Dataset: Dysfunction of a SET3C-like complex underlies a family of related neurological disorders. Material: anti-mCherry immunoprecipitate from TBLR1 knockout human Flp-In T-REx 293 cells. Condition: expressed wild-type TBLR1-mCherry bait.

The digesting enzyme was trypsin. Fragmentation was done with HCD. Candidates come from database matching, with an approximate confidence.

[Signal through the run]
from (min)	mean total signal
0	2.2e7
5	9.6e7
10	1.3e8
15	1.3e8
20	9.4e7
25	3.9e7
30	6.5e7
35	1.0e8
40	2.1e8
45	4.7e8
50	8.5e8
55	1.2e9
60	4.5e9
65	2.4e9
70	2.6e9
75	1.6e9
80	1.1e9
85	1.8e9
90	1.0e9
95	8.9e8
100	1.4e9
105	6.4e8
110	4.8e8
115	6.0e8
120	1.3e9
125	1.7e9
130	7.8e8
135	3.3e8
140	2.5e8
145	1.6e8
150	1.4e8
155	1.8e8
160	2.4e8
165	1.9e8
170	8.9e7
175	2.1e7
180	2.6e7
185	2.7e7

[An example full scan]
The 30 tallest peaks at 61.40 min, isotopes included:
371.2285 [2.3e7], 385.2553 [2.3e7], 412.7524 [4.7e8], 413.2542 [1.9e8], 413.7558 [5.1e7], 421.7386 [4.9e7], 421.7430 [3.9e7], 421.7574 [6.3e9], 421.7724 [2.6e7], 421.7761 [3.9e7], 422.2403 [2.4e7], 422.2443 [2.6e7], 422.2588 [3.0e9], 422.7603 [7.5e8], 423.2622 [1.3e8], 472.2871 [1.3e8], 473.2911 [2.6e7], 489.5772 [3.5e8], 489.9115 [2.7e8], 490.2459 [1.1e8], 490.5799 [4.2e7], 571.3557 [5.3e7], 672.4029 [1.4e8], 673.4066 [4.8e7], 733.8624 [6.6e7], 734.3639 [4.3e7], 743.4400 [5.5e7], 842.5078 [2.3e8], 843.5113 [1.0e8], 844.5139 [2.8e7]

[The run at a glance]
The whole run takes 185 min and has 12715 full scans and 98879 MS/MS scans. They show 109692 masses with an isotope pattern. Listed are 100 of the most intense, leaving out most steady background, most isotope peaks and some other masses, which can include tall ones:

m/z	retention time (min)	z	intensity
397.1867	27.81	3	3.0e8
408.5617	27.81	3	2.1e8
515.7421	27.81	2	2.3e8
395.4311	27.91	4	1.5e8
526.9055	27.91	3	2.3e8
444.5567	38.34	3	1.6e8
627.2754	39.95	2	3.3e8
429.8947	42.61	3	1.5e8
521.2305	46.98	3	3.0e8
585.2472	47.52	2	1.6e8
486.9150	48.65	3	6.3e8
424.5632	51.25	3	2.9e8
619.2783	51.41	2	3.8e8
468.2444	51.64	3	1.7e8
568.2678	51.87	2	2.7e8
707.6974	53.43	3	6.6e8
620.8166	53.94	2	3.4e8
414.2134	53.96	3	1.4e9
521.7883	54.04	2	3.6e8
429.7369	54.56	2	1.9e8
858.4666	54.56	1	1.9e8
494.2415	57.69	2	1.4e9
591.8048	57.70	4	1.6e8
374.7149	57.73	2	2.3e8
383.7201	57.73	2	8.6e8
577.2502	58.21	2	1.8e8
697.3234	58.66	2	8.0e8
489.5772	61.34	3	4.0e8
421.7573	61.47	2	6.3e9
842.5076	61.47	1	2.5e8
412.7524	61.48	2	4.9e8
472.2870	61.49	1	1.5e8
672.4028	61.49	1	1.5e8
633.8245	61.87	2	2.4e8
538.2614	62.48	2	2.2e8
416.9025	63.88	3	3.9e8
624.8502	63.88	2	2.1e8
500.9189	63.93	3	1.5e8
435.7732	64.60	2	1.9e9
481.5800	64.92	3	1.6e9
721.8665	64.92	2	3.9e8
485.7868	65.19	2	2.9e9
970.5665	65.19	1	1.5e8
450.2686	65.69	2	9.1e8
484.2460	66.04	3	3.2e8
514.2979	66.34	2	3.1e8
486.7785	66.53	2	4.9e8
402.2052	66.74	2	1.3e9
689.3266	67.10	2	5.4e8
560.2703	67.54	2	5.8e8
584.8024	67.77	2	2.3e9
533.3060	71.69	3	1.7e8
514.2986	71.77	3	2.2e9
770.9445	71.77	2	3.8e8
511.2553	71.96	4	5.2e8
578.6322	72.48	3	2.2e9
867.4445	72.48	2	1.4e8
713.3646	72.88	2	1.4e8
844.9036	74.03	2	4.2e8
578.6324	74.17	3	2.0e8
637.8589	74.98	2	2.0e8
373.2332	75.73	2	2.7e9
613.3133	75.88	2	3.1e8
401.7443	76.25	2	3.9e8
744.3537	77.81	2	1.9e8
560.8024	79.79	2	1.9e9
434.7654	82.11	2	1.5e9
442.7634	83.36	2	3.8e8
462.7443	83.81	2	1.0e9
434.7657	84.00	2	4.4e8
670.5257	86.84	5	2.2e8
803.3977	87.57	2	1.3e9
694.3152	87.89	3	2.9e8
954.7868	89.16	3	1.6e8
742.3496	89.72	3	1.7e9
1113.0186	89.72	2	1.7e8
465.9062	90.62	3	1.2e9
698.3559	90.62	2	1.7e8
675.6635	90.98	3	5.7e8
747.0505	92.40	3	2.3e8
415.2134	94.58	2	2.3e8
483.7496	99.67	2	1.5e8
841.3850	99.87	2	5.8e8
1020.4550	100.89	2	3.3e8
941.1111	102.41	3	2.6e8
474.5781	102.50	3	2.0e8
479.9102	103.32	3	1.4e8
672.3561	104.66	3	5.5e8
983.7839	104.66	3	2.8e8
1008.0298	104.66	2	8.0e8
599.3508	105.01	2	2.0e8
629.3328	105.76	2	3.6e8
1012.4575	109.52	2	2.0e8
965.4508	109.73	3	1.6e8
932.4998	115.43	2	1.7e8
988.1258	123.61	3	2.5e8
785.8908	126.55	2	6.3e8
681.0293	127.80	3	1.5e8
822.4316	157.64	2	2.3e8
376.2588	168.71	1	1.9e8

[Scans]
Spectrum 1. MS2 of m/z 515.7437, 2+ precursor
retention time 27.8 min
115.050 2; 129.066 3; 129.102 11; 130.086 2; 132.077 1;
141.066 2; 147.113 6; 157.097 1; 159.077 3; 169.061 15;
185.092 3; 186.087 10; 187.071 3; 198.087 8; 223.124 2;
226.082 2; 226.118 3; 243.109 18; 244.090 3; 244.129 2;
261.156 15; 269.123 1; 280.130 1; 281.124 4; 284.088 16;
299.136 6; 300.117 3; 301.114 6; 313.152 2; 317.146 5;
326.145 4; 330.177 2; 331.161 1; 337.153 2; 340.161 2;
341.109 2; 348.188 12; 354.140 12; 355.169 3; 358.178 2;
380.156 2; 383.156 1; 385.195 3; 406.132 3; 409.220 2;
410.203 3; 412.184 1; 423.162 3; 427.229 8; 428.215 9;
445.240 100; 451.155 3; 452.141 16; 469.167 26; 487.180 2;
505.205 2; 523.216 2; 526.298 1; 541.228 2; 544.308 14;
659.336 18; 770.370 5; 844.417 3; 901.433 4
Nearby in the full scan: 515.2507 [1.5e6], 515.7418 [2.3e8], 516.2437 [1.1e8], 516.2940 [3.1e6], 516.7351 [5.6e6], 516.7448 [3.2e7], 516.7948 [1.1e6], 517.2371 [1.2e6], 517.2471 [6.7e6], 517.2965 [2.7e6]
Proposed peptides:
- EGGQDVPSNK	99%
Ion assignments: 115.050 [int GG] | 129.102 [y1-H2O] | 130.086 [y1-NH3] | 147.113 [y1] | 157.097 [int PS-CO] | 159.077 [a2] | 169.061 [b2-H2O] | 185.092 [int PS] | 186.087 [int GQ] | 187.071 [b2] | 226.082 [b3-H2O] | 243.109 [int GGQ] | 244.090 [b3] | 244.129 [y2-NH3] | 261.156 [y2] | 281.124 [int PSN-H2O] | 299.136 [int PSN] | 301.114 [int GQD] | 330.177 [y3-H2O] | 331.161 [y3-NH3] | 348.188 [y3] | 354.140 [b4-H2O] | 385.195 [y7-H2O++] | 427.229 [y4-H2O] | 428.215 [y4-NH3] | 445.240 [y4] | 469.167 [b5-H2O] | 487.180 [b5] | 526.298 [y5-H2O] | 544.308 [y5] | 659.336 [y6] | 770.370 [y7-NH3] | 844.417 [y8] | 901.433 [y9]

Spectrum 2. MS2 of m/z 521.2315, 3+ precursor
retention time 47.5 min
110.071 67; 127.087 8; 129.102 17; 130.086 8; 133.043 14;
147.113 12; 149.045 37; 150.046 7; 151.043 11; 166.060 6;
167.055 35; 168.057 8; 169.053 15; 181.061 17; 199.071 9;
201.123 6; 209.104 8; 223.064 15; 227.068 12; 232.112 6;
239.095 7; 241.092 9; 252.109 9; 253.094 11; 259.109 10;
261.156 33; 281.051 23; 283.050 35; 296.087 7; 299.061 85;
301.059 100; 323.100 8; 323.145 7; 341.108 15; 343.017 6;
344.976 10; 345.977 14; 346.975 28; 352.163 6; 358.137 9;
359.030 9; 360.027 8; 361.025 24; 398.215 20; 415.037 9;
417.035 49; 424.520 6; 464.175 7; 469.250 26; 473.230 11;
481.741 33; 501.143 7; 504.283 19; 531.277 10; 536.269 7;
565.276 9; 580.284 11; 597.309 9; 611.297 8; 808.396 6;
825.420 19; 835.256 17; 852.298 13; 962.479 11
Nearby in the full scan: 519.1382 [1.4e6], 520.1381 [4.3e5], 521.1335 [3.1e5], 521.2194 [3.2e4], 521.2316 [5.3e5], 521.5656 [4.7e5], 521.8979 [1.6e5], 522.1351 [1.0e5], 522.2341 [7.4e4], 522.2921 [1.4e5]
Proposed peptides:
- (pyro)-QDNC(cam)VHDLQAHNK	99%
Ion assignments: 110.071 [immonium H] | 129.102 [y1-H2O] | 130.086 [y1-NH3] | 133.043 [immonium C(cam)] | 147.113 [y1] | 199.071 [a2] | 227.068 [b2] | 261.156 [y2] | 323.100 [b3-H2O] | 323.145 [int AHN] | 341.108 [b3] | 352.163 [int VHD] | 398.215 [y3] | 469.250 [y4] | 473.230 [y8-NH3++] | 481.741 [y8++] | 501.143 [b4] | 531.277 [y9++] | 580.284 [y5-NH3] | 597.309 [y5] | 611.297 [y10++] | 808.396 [y7-NH3] | 825.420 [y7] | 835.256 [b7-NH3] | 852.298 [b7] | 962.479 [y8]

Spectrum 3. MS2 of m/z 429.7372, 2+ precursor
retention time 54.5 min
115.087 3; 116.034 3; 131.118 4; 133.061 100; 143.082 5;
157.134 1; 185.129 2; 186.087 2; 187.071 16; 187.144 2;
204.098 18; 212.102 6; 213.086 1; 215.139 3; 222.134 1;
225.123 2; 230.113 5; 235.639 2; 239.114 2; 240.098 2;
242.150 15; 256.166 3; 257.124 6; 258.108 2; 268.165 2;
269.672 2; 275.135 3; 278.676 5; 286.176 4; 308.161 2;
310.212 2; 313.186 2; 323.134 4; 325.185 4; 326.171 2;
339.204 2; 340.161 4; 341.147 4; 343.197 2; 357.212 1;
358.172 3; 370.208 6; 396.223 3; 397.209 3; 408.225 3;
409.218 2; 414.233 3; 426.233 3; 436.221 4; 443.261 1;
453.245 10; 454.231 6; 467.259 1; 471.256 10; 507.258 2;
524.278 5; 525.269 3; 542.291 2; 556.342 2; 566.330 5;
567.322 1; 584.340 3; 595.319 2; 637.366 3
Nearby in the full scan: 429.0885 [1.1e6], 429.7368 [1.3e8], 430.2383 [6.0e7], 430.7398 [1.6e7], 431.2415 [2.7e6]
Proposed peptides:
- IQQTIAAN	99%
Ion assignments: 115.087 [int AA-CO] | 116.034 [y1-NH3] | 133.061 [y1] | 143.082 [int AA] | 157.134 [int IA-CO] | 185.129 [int IA] | 186.087 [y2-H2O] | 187.071 [y2-NH3] | 187.144 [int TI-CO] | 204.098 [y2] | 212.102 [int QT-H2O] | 215.139 [int TI] | 225.123 [b2-NH3] | 230.113 [int QT] | 242.150 [b2] | 256.166 [int IAA] | 257.124 [y3-H2O] | 258.108 [y3-NH3] | 268.165 [int TIA-H2O] | 275.135 [y3] | 286.176 [int TIA] | 325.185 [int QTI-H2O] | 340.161 [int QQT-H2O] | 343.197 [int QTI] | 357.212 [int TIAA] | 358.172 [int QQT] | 370.208 [b3] | 414.233 [int QTIA] | 443.261 [a4] | 453.245 [b4-H2O] | 454.231 [b4-NH3] | 471.256 [b4] | 556.342 [a5] | 566.330 [b5-H2O] | 584.340 [b5] | 637.366 [b6-H2O]

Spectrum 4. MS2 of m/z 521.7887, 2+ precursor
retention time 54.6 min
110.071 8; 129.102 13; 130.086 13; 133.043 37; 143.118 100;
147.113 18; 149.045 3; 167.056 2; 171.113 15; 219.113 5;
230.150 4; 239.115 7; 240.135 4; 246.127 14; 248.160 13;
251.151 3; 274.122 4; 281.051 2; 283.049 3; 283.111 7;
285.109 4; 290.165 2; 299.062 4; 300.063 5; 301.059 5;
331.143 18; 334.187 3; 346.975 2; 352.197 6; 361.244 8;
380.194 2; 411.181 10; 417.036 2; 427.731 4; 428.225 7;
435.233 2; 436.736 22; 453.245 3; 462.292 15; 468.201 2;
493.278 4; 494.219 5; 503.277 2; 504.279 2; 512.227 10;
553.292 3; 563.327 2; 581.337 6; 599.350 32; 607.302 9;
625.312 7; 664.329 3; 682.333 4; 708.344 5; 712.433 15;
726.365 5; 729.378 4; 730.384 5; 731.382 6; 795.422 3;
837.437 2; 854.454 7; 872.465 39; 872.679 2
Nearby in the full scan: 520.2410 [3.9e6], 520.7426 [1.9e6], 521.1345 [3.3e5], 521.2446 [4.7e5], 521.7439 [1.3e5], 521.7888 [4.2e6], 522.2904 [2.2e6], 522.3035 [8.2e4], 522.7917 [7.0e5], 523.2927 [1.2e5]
Proposed peptides:
- GIC(cam)IHTLTK	99%
Ion assignments: 110.071 [immonium H] | 129.102 [y1-H2O] | 130.086 [y1-NH3] | 133.043 [immonium C(cam)] | 143.118 [a2] | 147.113 [y1] | 171.113 [b2] | 230.150 [y2-H2O] | 239.115 [int HT] | 246.127 [int IC(cam)-CO] | 248.160 [y2] | 251.151 [int IH] | 274.122 [int IC(cam)] | 331.143 [b3] | 334.187 [int IHT-H2O] | 352.197 [int IHT] | 361.244 [y3] | 411.181 [int C(cam)IH] | 427.731 [y7-H2O++] | 428.225 [y7-NH3++] | 436.736 [y7++] | 453.245 [int HTLT] | 462.292 [y4] | 493.278 [y8++] | 512.227 [int C(cam)IHT] | 581.337 [y5-H2O] | 599.350 [y5] | 664.329 [b6-H2O] | 682.333 [b6] | 712.433 [y6] | 795.422 [b7] | 854.454 [y7-H2O] | 872.465 [y7]

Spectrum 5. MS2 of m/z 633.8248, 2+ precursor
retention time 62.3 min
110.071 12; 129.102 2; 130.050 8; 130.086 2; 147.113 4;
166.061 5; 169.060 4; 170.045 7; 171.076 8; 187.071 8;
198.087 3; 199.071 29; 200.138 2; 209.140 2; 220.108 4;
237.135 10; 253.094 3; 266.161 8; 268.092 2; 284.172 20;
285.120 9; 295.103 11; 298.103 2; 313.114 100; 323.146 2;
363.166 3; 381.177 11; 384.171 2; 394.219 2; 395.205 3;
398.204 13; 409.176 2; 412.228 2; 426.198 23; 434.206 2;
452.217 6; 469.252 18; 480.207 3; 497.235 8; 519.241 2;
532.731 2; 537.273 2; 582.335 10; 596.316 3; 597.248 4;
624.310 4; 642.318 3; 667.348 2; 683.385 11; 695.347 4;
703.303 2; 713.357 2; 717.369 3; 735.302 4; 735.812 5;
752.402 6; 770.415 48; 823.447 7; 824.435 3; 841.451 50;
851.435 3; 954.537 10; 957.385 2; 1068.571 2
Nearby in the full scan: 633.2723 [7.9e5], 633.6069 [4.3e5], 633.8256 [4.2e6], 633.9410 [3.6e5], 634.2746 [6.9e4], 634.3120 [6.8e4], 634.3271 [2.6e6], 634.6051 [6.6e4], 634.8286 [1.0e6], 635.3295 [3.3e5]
Proposed peptides:
- (+26)-DGNLASTLGQHK	85%
- none of these	15%
Ion assignments: 110.071 [immonium H] | 129.102 [y1-H2O] | 130.086 [y1-NH3] | 147.113 [y1] | 171.076 [a2] | 199.071 [b2] | 266.161 [y2-H2O] | 284.172 [y2] | 285.120 [a3] | 295.103 [b3-H2O] | 313.114 [b3] | 323.146 [int GQH] | 394.219 [y3-H2O] | 395.205 [y3-NH3] | 398.204 [a4] | 409.176 [b4-NH3] | 412.228 [y3] | 426.198 [b4] | 469.252 [y4] | 480.207 [b5-NH3] | 497.235 [b5] | 582.335 [y5] | 683.385 [y6] | 752.402 [y7-H2O] | 770.415 [y7] | 823.447 [y8-H2O] | 841.451 [y8] | 954.537 [y9] | 1068.571 [y10]

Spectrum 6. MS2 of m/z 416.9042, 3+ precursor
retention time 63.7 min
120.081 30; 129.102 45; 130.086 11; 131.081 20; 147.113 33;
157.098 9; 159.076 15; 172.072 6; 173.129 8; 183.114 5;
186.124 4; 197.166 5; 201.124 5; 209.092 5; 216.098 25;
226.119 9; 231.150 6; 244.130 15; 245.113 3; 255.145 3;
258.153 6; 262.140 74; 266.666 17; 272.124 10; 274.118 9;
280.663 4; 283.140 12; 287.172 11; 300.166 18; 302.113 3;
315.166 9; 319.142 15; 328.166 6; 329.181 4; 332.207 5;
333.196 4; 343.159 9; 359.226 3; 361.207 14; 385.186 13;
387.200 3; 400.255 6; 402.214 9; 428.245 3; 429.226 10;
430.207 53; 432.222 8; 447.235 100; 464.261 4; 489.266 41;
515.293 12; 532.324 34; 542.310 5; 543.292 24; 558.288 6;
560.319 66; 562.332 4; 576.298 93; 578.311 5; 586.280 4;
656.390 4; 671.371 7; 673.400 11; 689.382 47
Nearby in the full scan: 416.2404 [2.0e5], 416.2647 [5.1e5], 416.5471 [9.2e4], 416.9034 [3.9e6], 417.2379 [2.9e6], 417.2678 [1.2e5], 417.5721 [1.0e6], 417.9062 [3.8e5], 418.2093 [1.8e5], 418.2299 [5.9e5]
Proposed peptides:
- KGNFILSAGVDK	99%
Ion assignments: 120.081 [immonium F] | 129.102 [y1-H2O] | 130.086 [y1-NH3] | 131.081 [int SA-CO] | 147.113 [y1] | 157.098 [int GV] | 159.076 [int SA] | 172.072 [int GN] | 173.129 [int LS-CO] | 183.114 [int LS-H2O] | 186.124 [b2] | 201.124 [int LS] | 216.098 [int SAG] | 244.130 [y2-H2O] | 245.113 [y2-NH3] | 262.140 [y2] | 272.124 [int GVD] | 280.663 [b5++] | 283.140 [b3-NH3] | 300.166 [b3] | 315.166 [int SAGV] | 319.142 [int GNF] | 329.181 [int LSAG] | 343.159 [int AGVD] | 361.207 [y3] | 429.226 [b4-H2O] | 430.207 [b4-NH3] | 432.222 [int GNFI] | 447.235 [b4] | 489.266 [y5] | 532.324 [a5] | 542.310 [b5-H2O] | 543.292 [b5-NH3] | 558.288 [y6-H2O] | 560.319 [b5] | 576.298 [y6] | 671.371 [y7-H2O] | 673.400 [b6] | 689.382 [y7]

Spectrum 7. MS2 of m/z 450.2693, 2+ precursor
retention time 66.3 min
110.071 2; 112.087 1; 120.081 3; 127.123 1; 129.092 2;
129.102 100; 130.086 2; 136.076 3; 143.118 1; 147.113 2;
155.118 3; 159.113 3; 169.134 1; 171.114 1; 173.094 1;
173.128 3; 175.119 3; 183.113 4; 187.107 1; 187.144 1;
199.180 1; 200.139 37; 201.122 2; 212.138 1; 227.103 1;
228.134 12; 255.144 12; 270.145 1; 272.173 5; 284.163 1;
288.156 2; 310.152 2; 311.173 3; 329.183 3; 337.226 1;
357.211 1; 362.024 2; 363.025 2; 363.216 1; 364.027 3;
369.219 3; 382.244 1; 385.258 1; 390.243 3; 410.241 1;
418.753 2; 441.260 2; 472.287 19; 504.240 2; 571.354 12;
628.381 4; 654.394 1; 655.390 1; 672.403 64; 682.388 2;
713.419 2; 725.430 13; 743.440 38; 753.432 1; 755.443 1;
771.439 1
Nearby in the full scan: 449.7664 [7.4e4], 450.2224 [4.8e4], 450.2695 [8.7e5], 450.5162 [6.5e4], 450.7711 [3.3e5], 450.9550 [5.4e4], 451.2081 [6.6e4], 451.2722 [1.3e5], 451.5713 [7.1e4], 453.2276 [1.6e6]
Proposed peptides:
- (cam)-VATVSLPR	85%
- none of these	15%
Ion assignments: 112.087 [immonium R-NH3] | 129.102 [a1] | 159.113 [int VS-CO] | 173.094 [int AT] | 173.128 [int TV-CO] | 175.119 [y1] | 183.113 [int TV-H2O] | 187.107 [int VS] | 200.139 [a2] | 201.122 [int TV] | 228.134 [b2] | 255.144 [y2-NH3] | 270.145 [int TVS-H2O] | 272.173 [y2] | 288.156 [int TVS] | 311.173 [b3-H2O] | 329.183 [b3] | 363.216 [y7-H2O++] | 385.258 [y3] | 410.241 [b4-H2O] | 441.260 [p-H2O++] | 472.287 [y4] | 571.354 [y5] | 654.394 [y6-H2O] | 672.403 [y6] | 725.430 [b7] | 743.440 [y7]

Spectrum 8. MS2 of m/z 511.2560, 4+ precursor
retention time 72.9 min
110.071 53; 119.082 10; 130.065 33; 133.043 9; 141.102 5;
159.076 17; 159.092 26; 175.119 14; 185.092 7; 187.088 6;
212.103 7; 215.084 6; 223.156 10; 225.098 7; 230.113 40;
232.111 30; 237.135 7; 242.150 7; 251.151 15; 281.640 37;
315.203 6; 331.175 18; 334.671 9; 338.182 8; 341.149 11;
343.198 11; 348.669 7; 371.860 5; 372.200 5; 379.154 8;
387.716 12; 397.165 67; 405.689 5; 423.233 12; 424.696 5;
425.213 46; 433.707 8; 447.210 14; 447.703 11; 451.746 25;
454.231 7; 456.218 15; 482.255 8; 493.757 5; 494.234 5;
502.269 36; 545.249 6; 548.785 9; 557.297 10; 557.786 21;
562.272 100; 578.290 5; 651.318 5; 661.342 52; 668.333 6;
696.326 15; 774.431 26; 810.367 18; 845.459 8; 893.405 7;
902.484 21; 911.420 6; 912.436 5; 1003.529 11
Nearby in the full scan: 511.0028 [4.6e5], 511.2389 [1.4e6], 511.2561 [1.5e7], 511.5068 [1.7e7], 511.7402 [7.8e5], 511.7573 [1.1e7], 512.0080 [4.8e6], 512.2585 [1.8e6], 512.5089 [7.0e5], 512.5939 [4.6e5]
Proposed peptides:
- C(cam)VHIWNTQTGALVHSYR	99%
Ion assignments: 110.071 [immonium H] | 133.043 [a1] | 159.076 [int TG] | 159.092 [immonium W] | 175.119 [y1] | 212.103 [int TQ-H2O] | 223.156 [int HI-CO] | 225.098 [int HS] | 230.113 [int TQ] | 232.111 [a2] | 237.135 [int VH] | 242.150 [int GAL] | 251.151 [int HI] | 281.640 [y4++] | 331.175 [y5++] | 338.182 [y2] | 343.198 [int TGAL] | 348.669 [b5++] | 379.154 [b3-H2O] | 387.716 [y6++] | 397.165 [b3] | 405.689 [b6++] | 423.233 [y7++] | 425.213 [y3] | 447.210 [b7-H2O++] | 447.703 [b7-NH3++] | 451.746 [y8++] | 456.218 [b7++] | 493.757 [y9-NH3++] | 502.269 [y9++] | 545.249 [y4-NH3] | 557.297 [y10-H2O++] | 557.786 [y10-NH3++] | 562.272 [y4] | 661.342 [y5] | 668.333 [a5] | 696.326 [b5] | 774.431 [y6] | 810.367 [b6] | 845.459 [y7] | 893.405 [b7-H2O] | 902.484 [y8] | 911.420 [b7] | 1003.529 [y9]

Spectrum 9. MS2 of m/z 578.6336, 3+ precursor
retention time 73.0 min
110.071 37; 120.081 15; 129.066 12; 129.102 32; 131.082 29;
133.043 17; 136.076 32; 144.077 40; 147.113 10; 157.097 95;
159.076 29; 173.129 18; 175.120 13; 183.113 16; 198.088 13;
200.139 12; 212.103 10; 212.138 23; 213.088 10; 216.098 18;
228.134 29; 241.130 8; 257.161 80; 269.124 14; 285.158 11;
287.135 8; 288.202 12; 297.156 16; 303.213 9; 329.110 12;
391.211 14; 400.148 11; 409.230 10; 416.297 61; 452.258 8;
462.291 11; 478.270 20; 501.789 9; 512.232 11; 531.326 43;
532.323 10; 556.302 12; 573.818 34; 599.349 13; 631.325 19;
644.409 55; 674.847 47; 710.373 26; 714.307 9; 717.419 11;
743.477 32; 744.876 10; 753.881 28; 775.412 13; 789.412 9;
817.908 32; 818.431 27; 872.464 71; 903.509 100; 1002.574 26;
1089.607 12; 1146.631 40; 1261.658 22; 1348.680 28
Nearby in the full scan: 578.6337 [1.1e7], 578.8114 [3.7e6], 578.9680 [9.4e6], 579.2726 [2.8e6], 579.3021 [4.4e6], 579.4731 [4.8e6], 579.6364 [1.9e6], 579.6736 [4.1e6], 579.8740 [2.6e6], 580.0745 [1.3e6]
Proposed peptides:
- VGASASDGSVC(cam)VLDLRK	99%
Ion assignments: 129.066 [int GA] | 129.102 [a2] | 131.082 [int AS-CO] | 133.043 [immonium C(cam)] | 147.113 [y1] | 157.097 [b2] | 159.076 [int AS] | 198.088 [int GAS-H2O] | 200.139 [a3] | 216.098 [int GAS] | 228.134 [b3] | 257.161 [y4-H2O++] | 287.135 [int GASA] | 297.156 [b4-H2O] | 303.213 [y2] | 416.297 [y3] | 452.258 [y7++] | 501.789 [y8++] | 531.326 [y4] | 573.818 [y10++] | 631.325 [y11++] | 644.409 [y5] | 674.847 [y12++] | 710.373 [y13++] | 714.307 [b9-H2O] | 743.477 [y6] | 744.876 [y14-H2O++] | 753.881 [y14++] | 817.908 [y16++] | 903.509 [y7] | 1002.574 [y8] | 1089.607 [y9] | 1146.631 [y10] | 1261.658 [y11] | 1348.680 [y12]

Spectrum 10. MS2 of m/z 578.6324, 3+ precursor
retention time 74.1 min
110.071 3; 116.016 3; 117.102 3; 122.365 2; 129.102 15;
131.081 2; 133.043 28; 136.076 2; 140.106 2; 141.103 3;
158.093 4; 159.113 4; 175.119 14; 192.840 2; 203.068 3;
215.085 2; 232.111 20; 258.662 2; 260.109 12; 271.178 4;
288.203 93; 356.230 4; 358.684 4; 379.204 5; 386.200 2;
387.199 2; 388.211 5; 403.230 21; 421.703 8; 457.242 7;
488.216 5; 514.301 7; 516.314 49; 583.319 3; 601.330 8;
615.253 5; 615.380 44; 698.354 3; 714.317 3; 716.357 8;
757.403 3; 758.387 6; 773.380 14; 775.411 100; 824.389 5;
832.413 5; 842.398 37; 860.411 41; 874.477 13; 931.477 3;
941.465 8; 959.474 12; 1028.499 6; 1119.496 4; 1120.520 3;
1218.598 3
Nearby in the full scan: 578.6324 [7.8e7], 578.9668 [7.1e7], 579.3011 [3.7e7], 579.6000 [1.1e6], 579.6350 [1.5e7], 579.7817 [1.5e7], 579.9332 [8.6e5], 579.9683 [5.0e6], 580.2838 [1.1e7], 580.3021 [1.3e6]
Proposed peptides:
- KVGASASDGSVC(cam)VLDLR	99%
Ion assignments: 133.043 [immonium C(cam)] | 158.093 [y1-NH3] | 175.119 [y1] | 203.068 [int SD] | 232.111 [int VC(cam)-CO] | 258.662 [y4++] | 260.109 [int VC(cam)] | 271.178 [y2-NH3] | 288.203 [y2] | 356.230 [b4] | 358.684 [b8++] | 379.204 [y6-H2O++] | 386.200 [y3-NH3] | 387.199 [b9++] | 388.211 [y6++] | 403.230 [y3] | 421.703 [b10-H2O++] | 488.216 [int C(cam)VLD] | 514.301 [b6] | 516.314 [y4] | 583.319 [b7-H2O] | 601.330 [b7] | 615.380 [y5] | 698.354 [b8-H2O] | 716.357 [b8] | 757.403 [y6-H2O] | 758.387 [y6-NH3] | 773.380 [b9] | 775.411 [y6] | 832.413 [a10] | 842.398 [b10-H2O] | 860.411 [b10] | 874.477 [y7] | 941.465 [b11-H2O] | 959.474 [b11] | 1119.496 [b12] | 1218.598 [b13]

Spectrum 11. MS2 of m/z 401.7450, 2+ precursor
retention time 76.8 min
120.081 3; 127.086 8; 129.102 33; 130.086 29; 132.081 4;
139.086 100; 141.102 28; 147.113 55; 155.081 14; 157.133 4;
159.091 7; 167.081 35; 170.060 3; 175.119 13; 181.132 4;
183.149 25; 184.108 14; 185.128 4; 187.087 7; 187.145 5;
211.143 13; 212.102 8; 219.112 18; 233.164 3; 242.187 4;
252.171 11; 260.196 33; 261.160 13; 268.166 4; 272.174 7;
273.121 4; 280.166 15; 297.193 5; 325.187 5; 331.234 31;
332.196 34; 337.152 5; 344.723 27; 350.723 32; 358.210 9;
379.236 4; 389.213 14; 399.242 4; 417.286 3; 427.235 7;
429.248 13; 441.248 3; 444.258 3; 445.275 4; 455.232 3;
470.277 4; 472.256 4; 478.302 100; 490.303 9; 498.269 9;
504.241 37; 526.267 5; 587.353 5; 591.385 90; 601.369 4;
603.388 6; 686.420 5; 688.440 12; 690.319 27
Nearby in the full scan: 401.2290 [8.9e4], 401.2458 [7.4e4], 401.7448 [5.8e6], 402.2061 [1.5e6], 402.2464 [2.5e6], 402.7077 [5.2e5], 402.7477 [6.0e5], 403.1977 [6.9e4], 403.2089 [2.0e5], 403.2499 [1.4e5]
Proposed peptides:
- (cam)-GPIFALK	85%
- none of these	15%
Ion assignments: 120.081 [immonium F] | 129.102 [y1-H2O] | 130.086 [y1-NH3] | 147.113 [y1] | 184.108 [a2] | 212.102 [b2] | 242.187 [y2-H2O] | 260.196 [y2] | 297.193 [a3] | 325.187 [b3] | 331.234 [y3] | 332.196 [int IFA] | 344.723 [y6++] | 358.210 [int PIF] | 429.248 [int PIFA] | 444.258 [a4] | 472.256 [b4] | 478.302 [y4] | 591.385 [y5] | 688.440 [y6]

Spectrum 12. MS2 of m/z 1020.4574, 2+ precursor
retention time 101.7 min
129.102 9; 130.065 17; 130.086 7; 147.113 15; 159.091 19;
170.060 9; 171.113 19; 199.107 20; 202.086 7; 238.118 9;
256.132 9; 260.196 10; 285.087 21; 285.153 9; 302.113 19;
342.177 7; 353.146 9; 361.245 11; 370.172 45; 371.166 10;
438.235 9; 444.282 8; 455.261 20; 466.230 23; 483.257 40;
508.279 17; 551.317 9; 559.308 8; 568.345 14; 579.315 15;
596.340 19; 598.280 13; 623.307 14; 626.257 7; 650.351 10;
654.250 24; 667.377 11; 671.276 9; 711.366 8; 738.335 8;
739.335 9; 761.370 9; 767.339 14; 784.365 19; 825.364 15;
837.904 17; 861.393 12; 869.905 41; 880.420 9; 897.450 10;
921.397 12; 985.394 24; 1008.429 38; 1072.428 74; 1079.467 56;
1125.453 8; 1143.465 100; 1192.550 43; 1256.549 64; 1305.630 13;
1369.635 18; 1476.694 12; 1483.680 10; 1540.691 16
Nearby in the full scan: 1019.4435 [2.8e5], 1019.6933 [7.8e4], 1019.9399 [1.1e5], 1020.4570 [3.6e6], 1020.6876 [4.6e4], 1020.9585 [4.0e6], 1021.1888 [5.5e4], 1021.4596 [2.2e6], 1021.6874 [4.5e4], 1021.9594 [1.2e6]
Proposed peptides:
- WDPTGNLLASC(cam)SDDM(ox)TLK	99%
Ion assignments: 129.102 [y1-H2O] | 130.086 [y1-NH3] | 147.113 [y1] | 159.091 [immonium W] | 171.113 [int PT-CO] | 199.107 [int PT] | 260.196 [y2] | 285.153 [int GNL] | 302.113 [b2] | 361.245 [y3] | 370.172 [int PTGN] | 444.282 [y4-CH4SO] | 483.257 [int PTGNL] | 508.279 [y4] | 559.308 [y5-CH4SO] | 596.340 [int PTGNLL] | 623.307 [y5] | 654.250 [b6-NH3] | 671.276 [b6] | 738.335 [y6] | 761.370 [y7-CH4SO] | 767.339 [b7-NH3] | 784.365 [b7] | 825.364 [y7] | 837.904 [y16-CH4SO++] | 861.393 [y16-NH3++] | 869.905 [y16++] | 880.420 [b8-NH3] | 897.450 [b8] | 921.397 [y8-CH4SO] | 985.394 [y8] | 1008.429 [y9-CH4SO] | 1072.428 [y9] | 1079.467 [y10-CH4SO] | 1125.453 [y10-H2O] | 1143.465 [y10] | 1192.550 [y11-CH4SO] | 1256.549 [y11] | 1305.630 [y12-CH4SO] | 1369.635 [y12] | 1476.694 [y14-CH4SO] | 1483.680 [y13] | 1540.691 [y14]

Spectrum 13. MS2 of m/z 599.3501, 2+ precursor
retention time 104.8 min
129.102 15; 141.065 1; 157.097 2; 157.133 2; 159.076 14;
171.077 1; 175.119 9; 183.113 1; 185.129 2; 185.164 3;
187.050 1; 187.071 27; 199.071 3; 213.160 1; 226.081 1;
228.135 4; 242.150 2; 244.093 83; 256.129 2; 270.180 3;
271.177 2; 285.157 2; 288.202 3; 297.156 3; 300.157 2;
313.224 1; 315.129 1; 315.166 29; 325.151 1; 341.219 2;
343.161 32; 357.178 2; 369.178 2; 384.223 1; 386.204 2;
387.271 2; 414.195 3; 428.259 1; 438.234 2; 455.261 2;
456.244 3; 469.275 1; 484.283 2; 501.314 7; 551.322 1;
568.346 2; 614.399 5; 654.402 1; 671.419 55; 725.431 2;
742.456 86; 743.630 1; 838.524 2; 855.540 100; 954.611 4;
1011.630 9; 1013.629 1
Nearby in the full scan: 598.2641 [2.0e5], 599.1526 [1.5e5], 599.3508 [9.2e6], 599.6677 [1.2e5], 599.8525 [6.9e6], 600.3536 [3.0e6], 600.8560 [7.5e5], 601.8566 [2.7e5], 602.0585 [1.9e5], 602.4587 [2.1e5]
Proposed peptides:
- DAGVIAGLNVLR	99%
Ion assignments: 129.102 [int GV-CO] | 157.097 [int GV] | 157.133 [int IA-CO] | 159.076 [a2] | 175.119 [y1] | 185.129 [int IA] | 185.164 [int VI-CO] | 187.071 [b2] | 213.160 [int VI] | 226.081 [b3-H2O] | 228.135 [int LN] | 242.150 [int IAG] | 244.093 [b3] | 270.180 [int GVI] | 271.177 [y2-NH3] | 285.157 [int GLN] | 288.202 [y2] | 315.166 [a4] | 325.151 [b4-H2O] | 341.219 [int AGVI] | 343.161 [b4] | 384.223 [int GLNV] | 387.271 [y3] | 438.234 [b5-H2O] | 456.244 [b5] | 484.283 [y4-NH3] | 501.314 [y4] | 614.399 [y5] | 671.419 [y6] | 725.431 [y7-NH3] | 742.456 [y7] | 855.540 [y8] | 954.611 [y9] | 1011.630 [y10]

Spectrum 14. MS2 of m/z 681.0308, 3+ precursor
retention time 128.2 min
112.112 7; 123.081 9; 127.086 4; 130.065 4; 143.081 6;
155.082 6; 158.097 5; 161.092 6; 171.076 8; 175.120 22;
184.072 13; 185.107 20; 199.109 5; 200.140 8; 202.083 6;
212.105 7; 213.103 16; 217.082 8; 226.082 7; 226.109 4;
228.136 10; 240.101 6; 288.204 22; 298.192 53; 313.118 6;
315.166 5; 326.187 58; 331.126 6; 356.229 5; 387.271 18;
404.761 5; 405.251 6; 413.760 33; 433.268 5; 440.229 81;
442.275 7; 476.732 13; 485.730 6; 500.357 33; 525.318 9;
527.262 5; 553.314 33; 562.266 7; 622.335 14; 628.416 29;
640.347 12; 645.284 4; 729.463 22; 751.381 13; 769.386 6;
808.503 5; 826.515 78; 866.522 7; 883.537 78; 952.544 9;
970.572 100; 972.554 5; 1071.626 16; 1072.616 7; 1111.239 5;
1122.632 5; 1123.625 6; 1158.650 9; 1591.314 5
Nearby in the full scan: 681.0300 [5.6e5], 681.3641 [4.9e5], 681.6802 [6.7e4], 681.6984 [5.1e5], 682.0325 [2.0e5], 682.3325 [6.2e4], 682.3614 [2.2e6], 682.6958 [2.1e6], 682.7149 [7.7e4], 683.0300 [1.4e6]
Proposed peptides:
- (+26)-IWNLSENSTSGPTQLVLR	85%
- none of these	15%
Ion assignments: 112.112 [a1] | 127.086 [int GP-CO] | 155.082 [int GP] | 175.120 [y1] | 184.072 [int NS-H2O] | 199.109 [int PT] | 200.140 [int NL-CO] | 202.083 [int NS] | 217.082 [int SE] | 228.136 [int NL] | 288.204 [y2] | 298.192 [a2] | 315.166 [int NLS] | 326.187 [b2] | 331.126 [int SEN] | 356.229 [y6-H2O++] | 387.271 [y3] | 404.761 [y7-H2O++] | 405.251 [y7-NH3++] | 413.760 [y7++] | 433.268 [y8-H2O++] | 440.229 [b3] | 442.275 [y8++] | 500.357 [y4] | 525.318 [a4] | 553.314 [b4] | 622.335 [b5-H2O] | 628.416 [y5] | 640.347 [b5] | 729.463 [y6] | 751.381 [b6-H2O] | 769.386 [b6] | 808.503 [y7-H2O] | 826.515 [y7] | 883.537 [y8] | 970.572 [y9] | 1071.626 [y10] | 1158.650 [y11]

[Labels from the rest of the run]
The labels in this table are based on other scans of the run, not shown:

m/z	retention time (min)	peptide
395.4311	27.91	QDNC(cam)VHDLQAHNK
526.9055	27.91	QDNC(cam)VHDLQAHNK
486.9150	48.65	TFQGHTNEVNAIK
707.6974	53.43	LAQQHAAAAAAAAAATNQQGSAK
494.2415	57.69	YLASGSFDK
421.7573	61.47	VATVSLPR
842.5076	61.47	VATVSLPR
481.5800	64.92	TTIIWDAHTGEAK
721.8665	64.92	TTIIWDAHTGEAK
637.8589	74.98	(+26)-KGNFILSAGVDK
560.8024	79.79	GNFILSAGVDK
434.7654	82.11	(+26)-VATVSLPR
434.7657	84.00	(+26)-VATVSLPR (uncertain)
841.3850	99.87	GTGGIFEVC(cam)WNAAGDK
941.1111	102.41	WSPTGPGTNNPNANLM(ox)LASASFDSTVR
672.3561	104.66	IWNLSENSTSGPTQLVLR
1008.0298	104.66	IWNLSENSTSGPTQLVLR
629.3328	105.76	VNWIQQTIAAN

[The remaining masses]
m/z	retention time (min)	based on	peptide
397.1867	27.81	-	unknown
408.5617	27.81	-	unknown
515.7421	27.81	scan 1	EGGQDVPSNK
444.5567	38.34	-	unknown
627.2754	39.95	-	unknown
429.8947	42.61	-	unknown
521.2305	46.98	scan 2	(pyro)-QDNC(cam)VHDLQAHNK
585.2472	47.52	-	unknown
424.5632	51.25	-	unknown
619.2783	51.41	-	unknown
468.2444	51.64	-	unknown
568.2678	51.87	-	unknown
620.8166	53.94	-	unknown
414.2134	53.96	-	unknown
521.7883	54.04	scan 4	GIC(cam)IHTLTK
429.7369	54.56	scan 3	IQQTIAAN
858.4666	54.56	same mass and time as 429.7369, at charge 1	IQQTIAAN
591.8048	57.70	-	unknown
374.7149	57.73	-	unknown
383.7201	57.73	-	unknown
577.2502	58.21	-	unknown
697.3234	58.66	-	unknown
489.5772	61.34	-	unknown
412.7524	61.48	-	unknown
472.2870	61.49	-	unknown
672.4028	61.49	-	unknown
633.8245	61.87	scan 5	(+26)-DGNLASTLGQHK
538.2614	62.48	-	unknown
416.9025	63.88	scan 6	KGNFILSAGVDK
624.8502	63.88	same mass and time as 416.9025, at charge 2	KGNFILSAGVDK
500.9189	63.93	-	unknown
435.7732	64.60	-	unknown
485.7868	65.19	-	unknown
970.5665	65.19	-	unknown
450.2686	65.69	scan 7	(cam)-VATVSLPR
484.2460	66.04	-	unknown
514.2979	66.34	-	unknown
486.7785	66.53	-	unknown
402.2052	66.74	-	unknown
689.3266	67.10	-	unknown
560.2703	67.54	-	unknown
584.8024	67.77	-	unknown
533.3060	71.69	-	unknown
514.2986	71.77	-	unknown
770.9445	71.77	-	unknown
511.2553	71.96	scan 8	C(cam)VHIWNTQTGALVHSYR
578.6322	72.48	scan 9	VGASASDGSVC(cam)VLDLRK
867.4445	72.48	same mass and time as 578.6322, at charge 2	VGASASDGSVC(cam)VLDLRK
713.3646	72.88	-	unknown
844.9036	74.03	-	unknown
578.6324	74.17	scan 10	KVGASASDGSVC(cam)VLDLR
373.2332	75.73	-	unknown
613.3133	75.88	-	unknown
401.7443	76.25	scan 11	(cam)-GPIFALK
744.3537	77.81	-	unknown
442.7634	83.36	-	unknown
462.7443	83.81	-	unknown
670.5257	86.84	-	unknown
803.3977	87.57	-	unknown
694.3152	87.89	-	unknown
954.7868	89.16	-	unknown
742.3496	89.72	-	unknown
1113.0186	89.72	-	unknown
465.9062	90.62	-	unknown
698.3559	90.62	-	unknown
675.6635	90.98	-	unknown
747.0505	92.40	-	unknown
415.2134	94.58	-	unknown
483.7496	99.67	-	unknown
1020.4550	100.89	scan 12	WDPTGNLLASC(cam)SDDM(ox)TLK
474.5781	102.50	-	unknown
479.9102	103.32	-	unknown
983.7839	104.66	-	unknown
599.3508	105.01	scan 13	DAGVIAGLNVLR
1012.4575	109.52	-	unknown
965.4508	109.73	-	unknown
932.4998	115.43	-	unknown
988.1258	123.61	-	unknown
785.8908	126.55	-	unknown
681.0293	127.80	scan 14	(+26)-IWNLSENSTSGPTQLVLR
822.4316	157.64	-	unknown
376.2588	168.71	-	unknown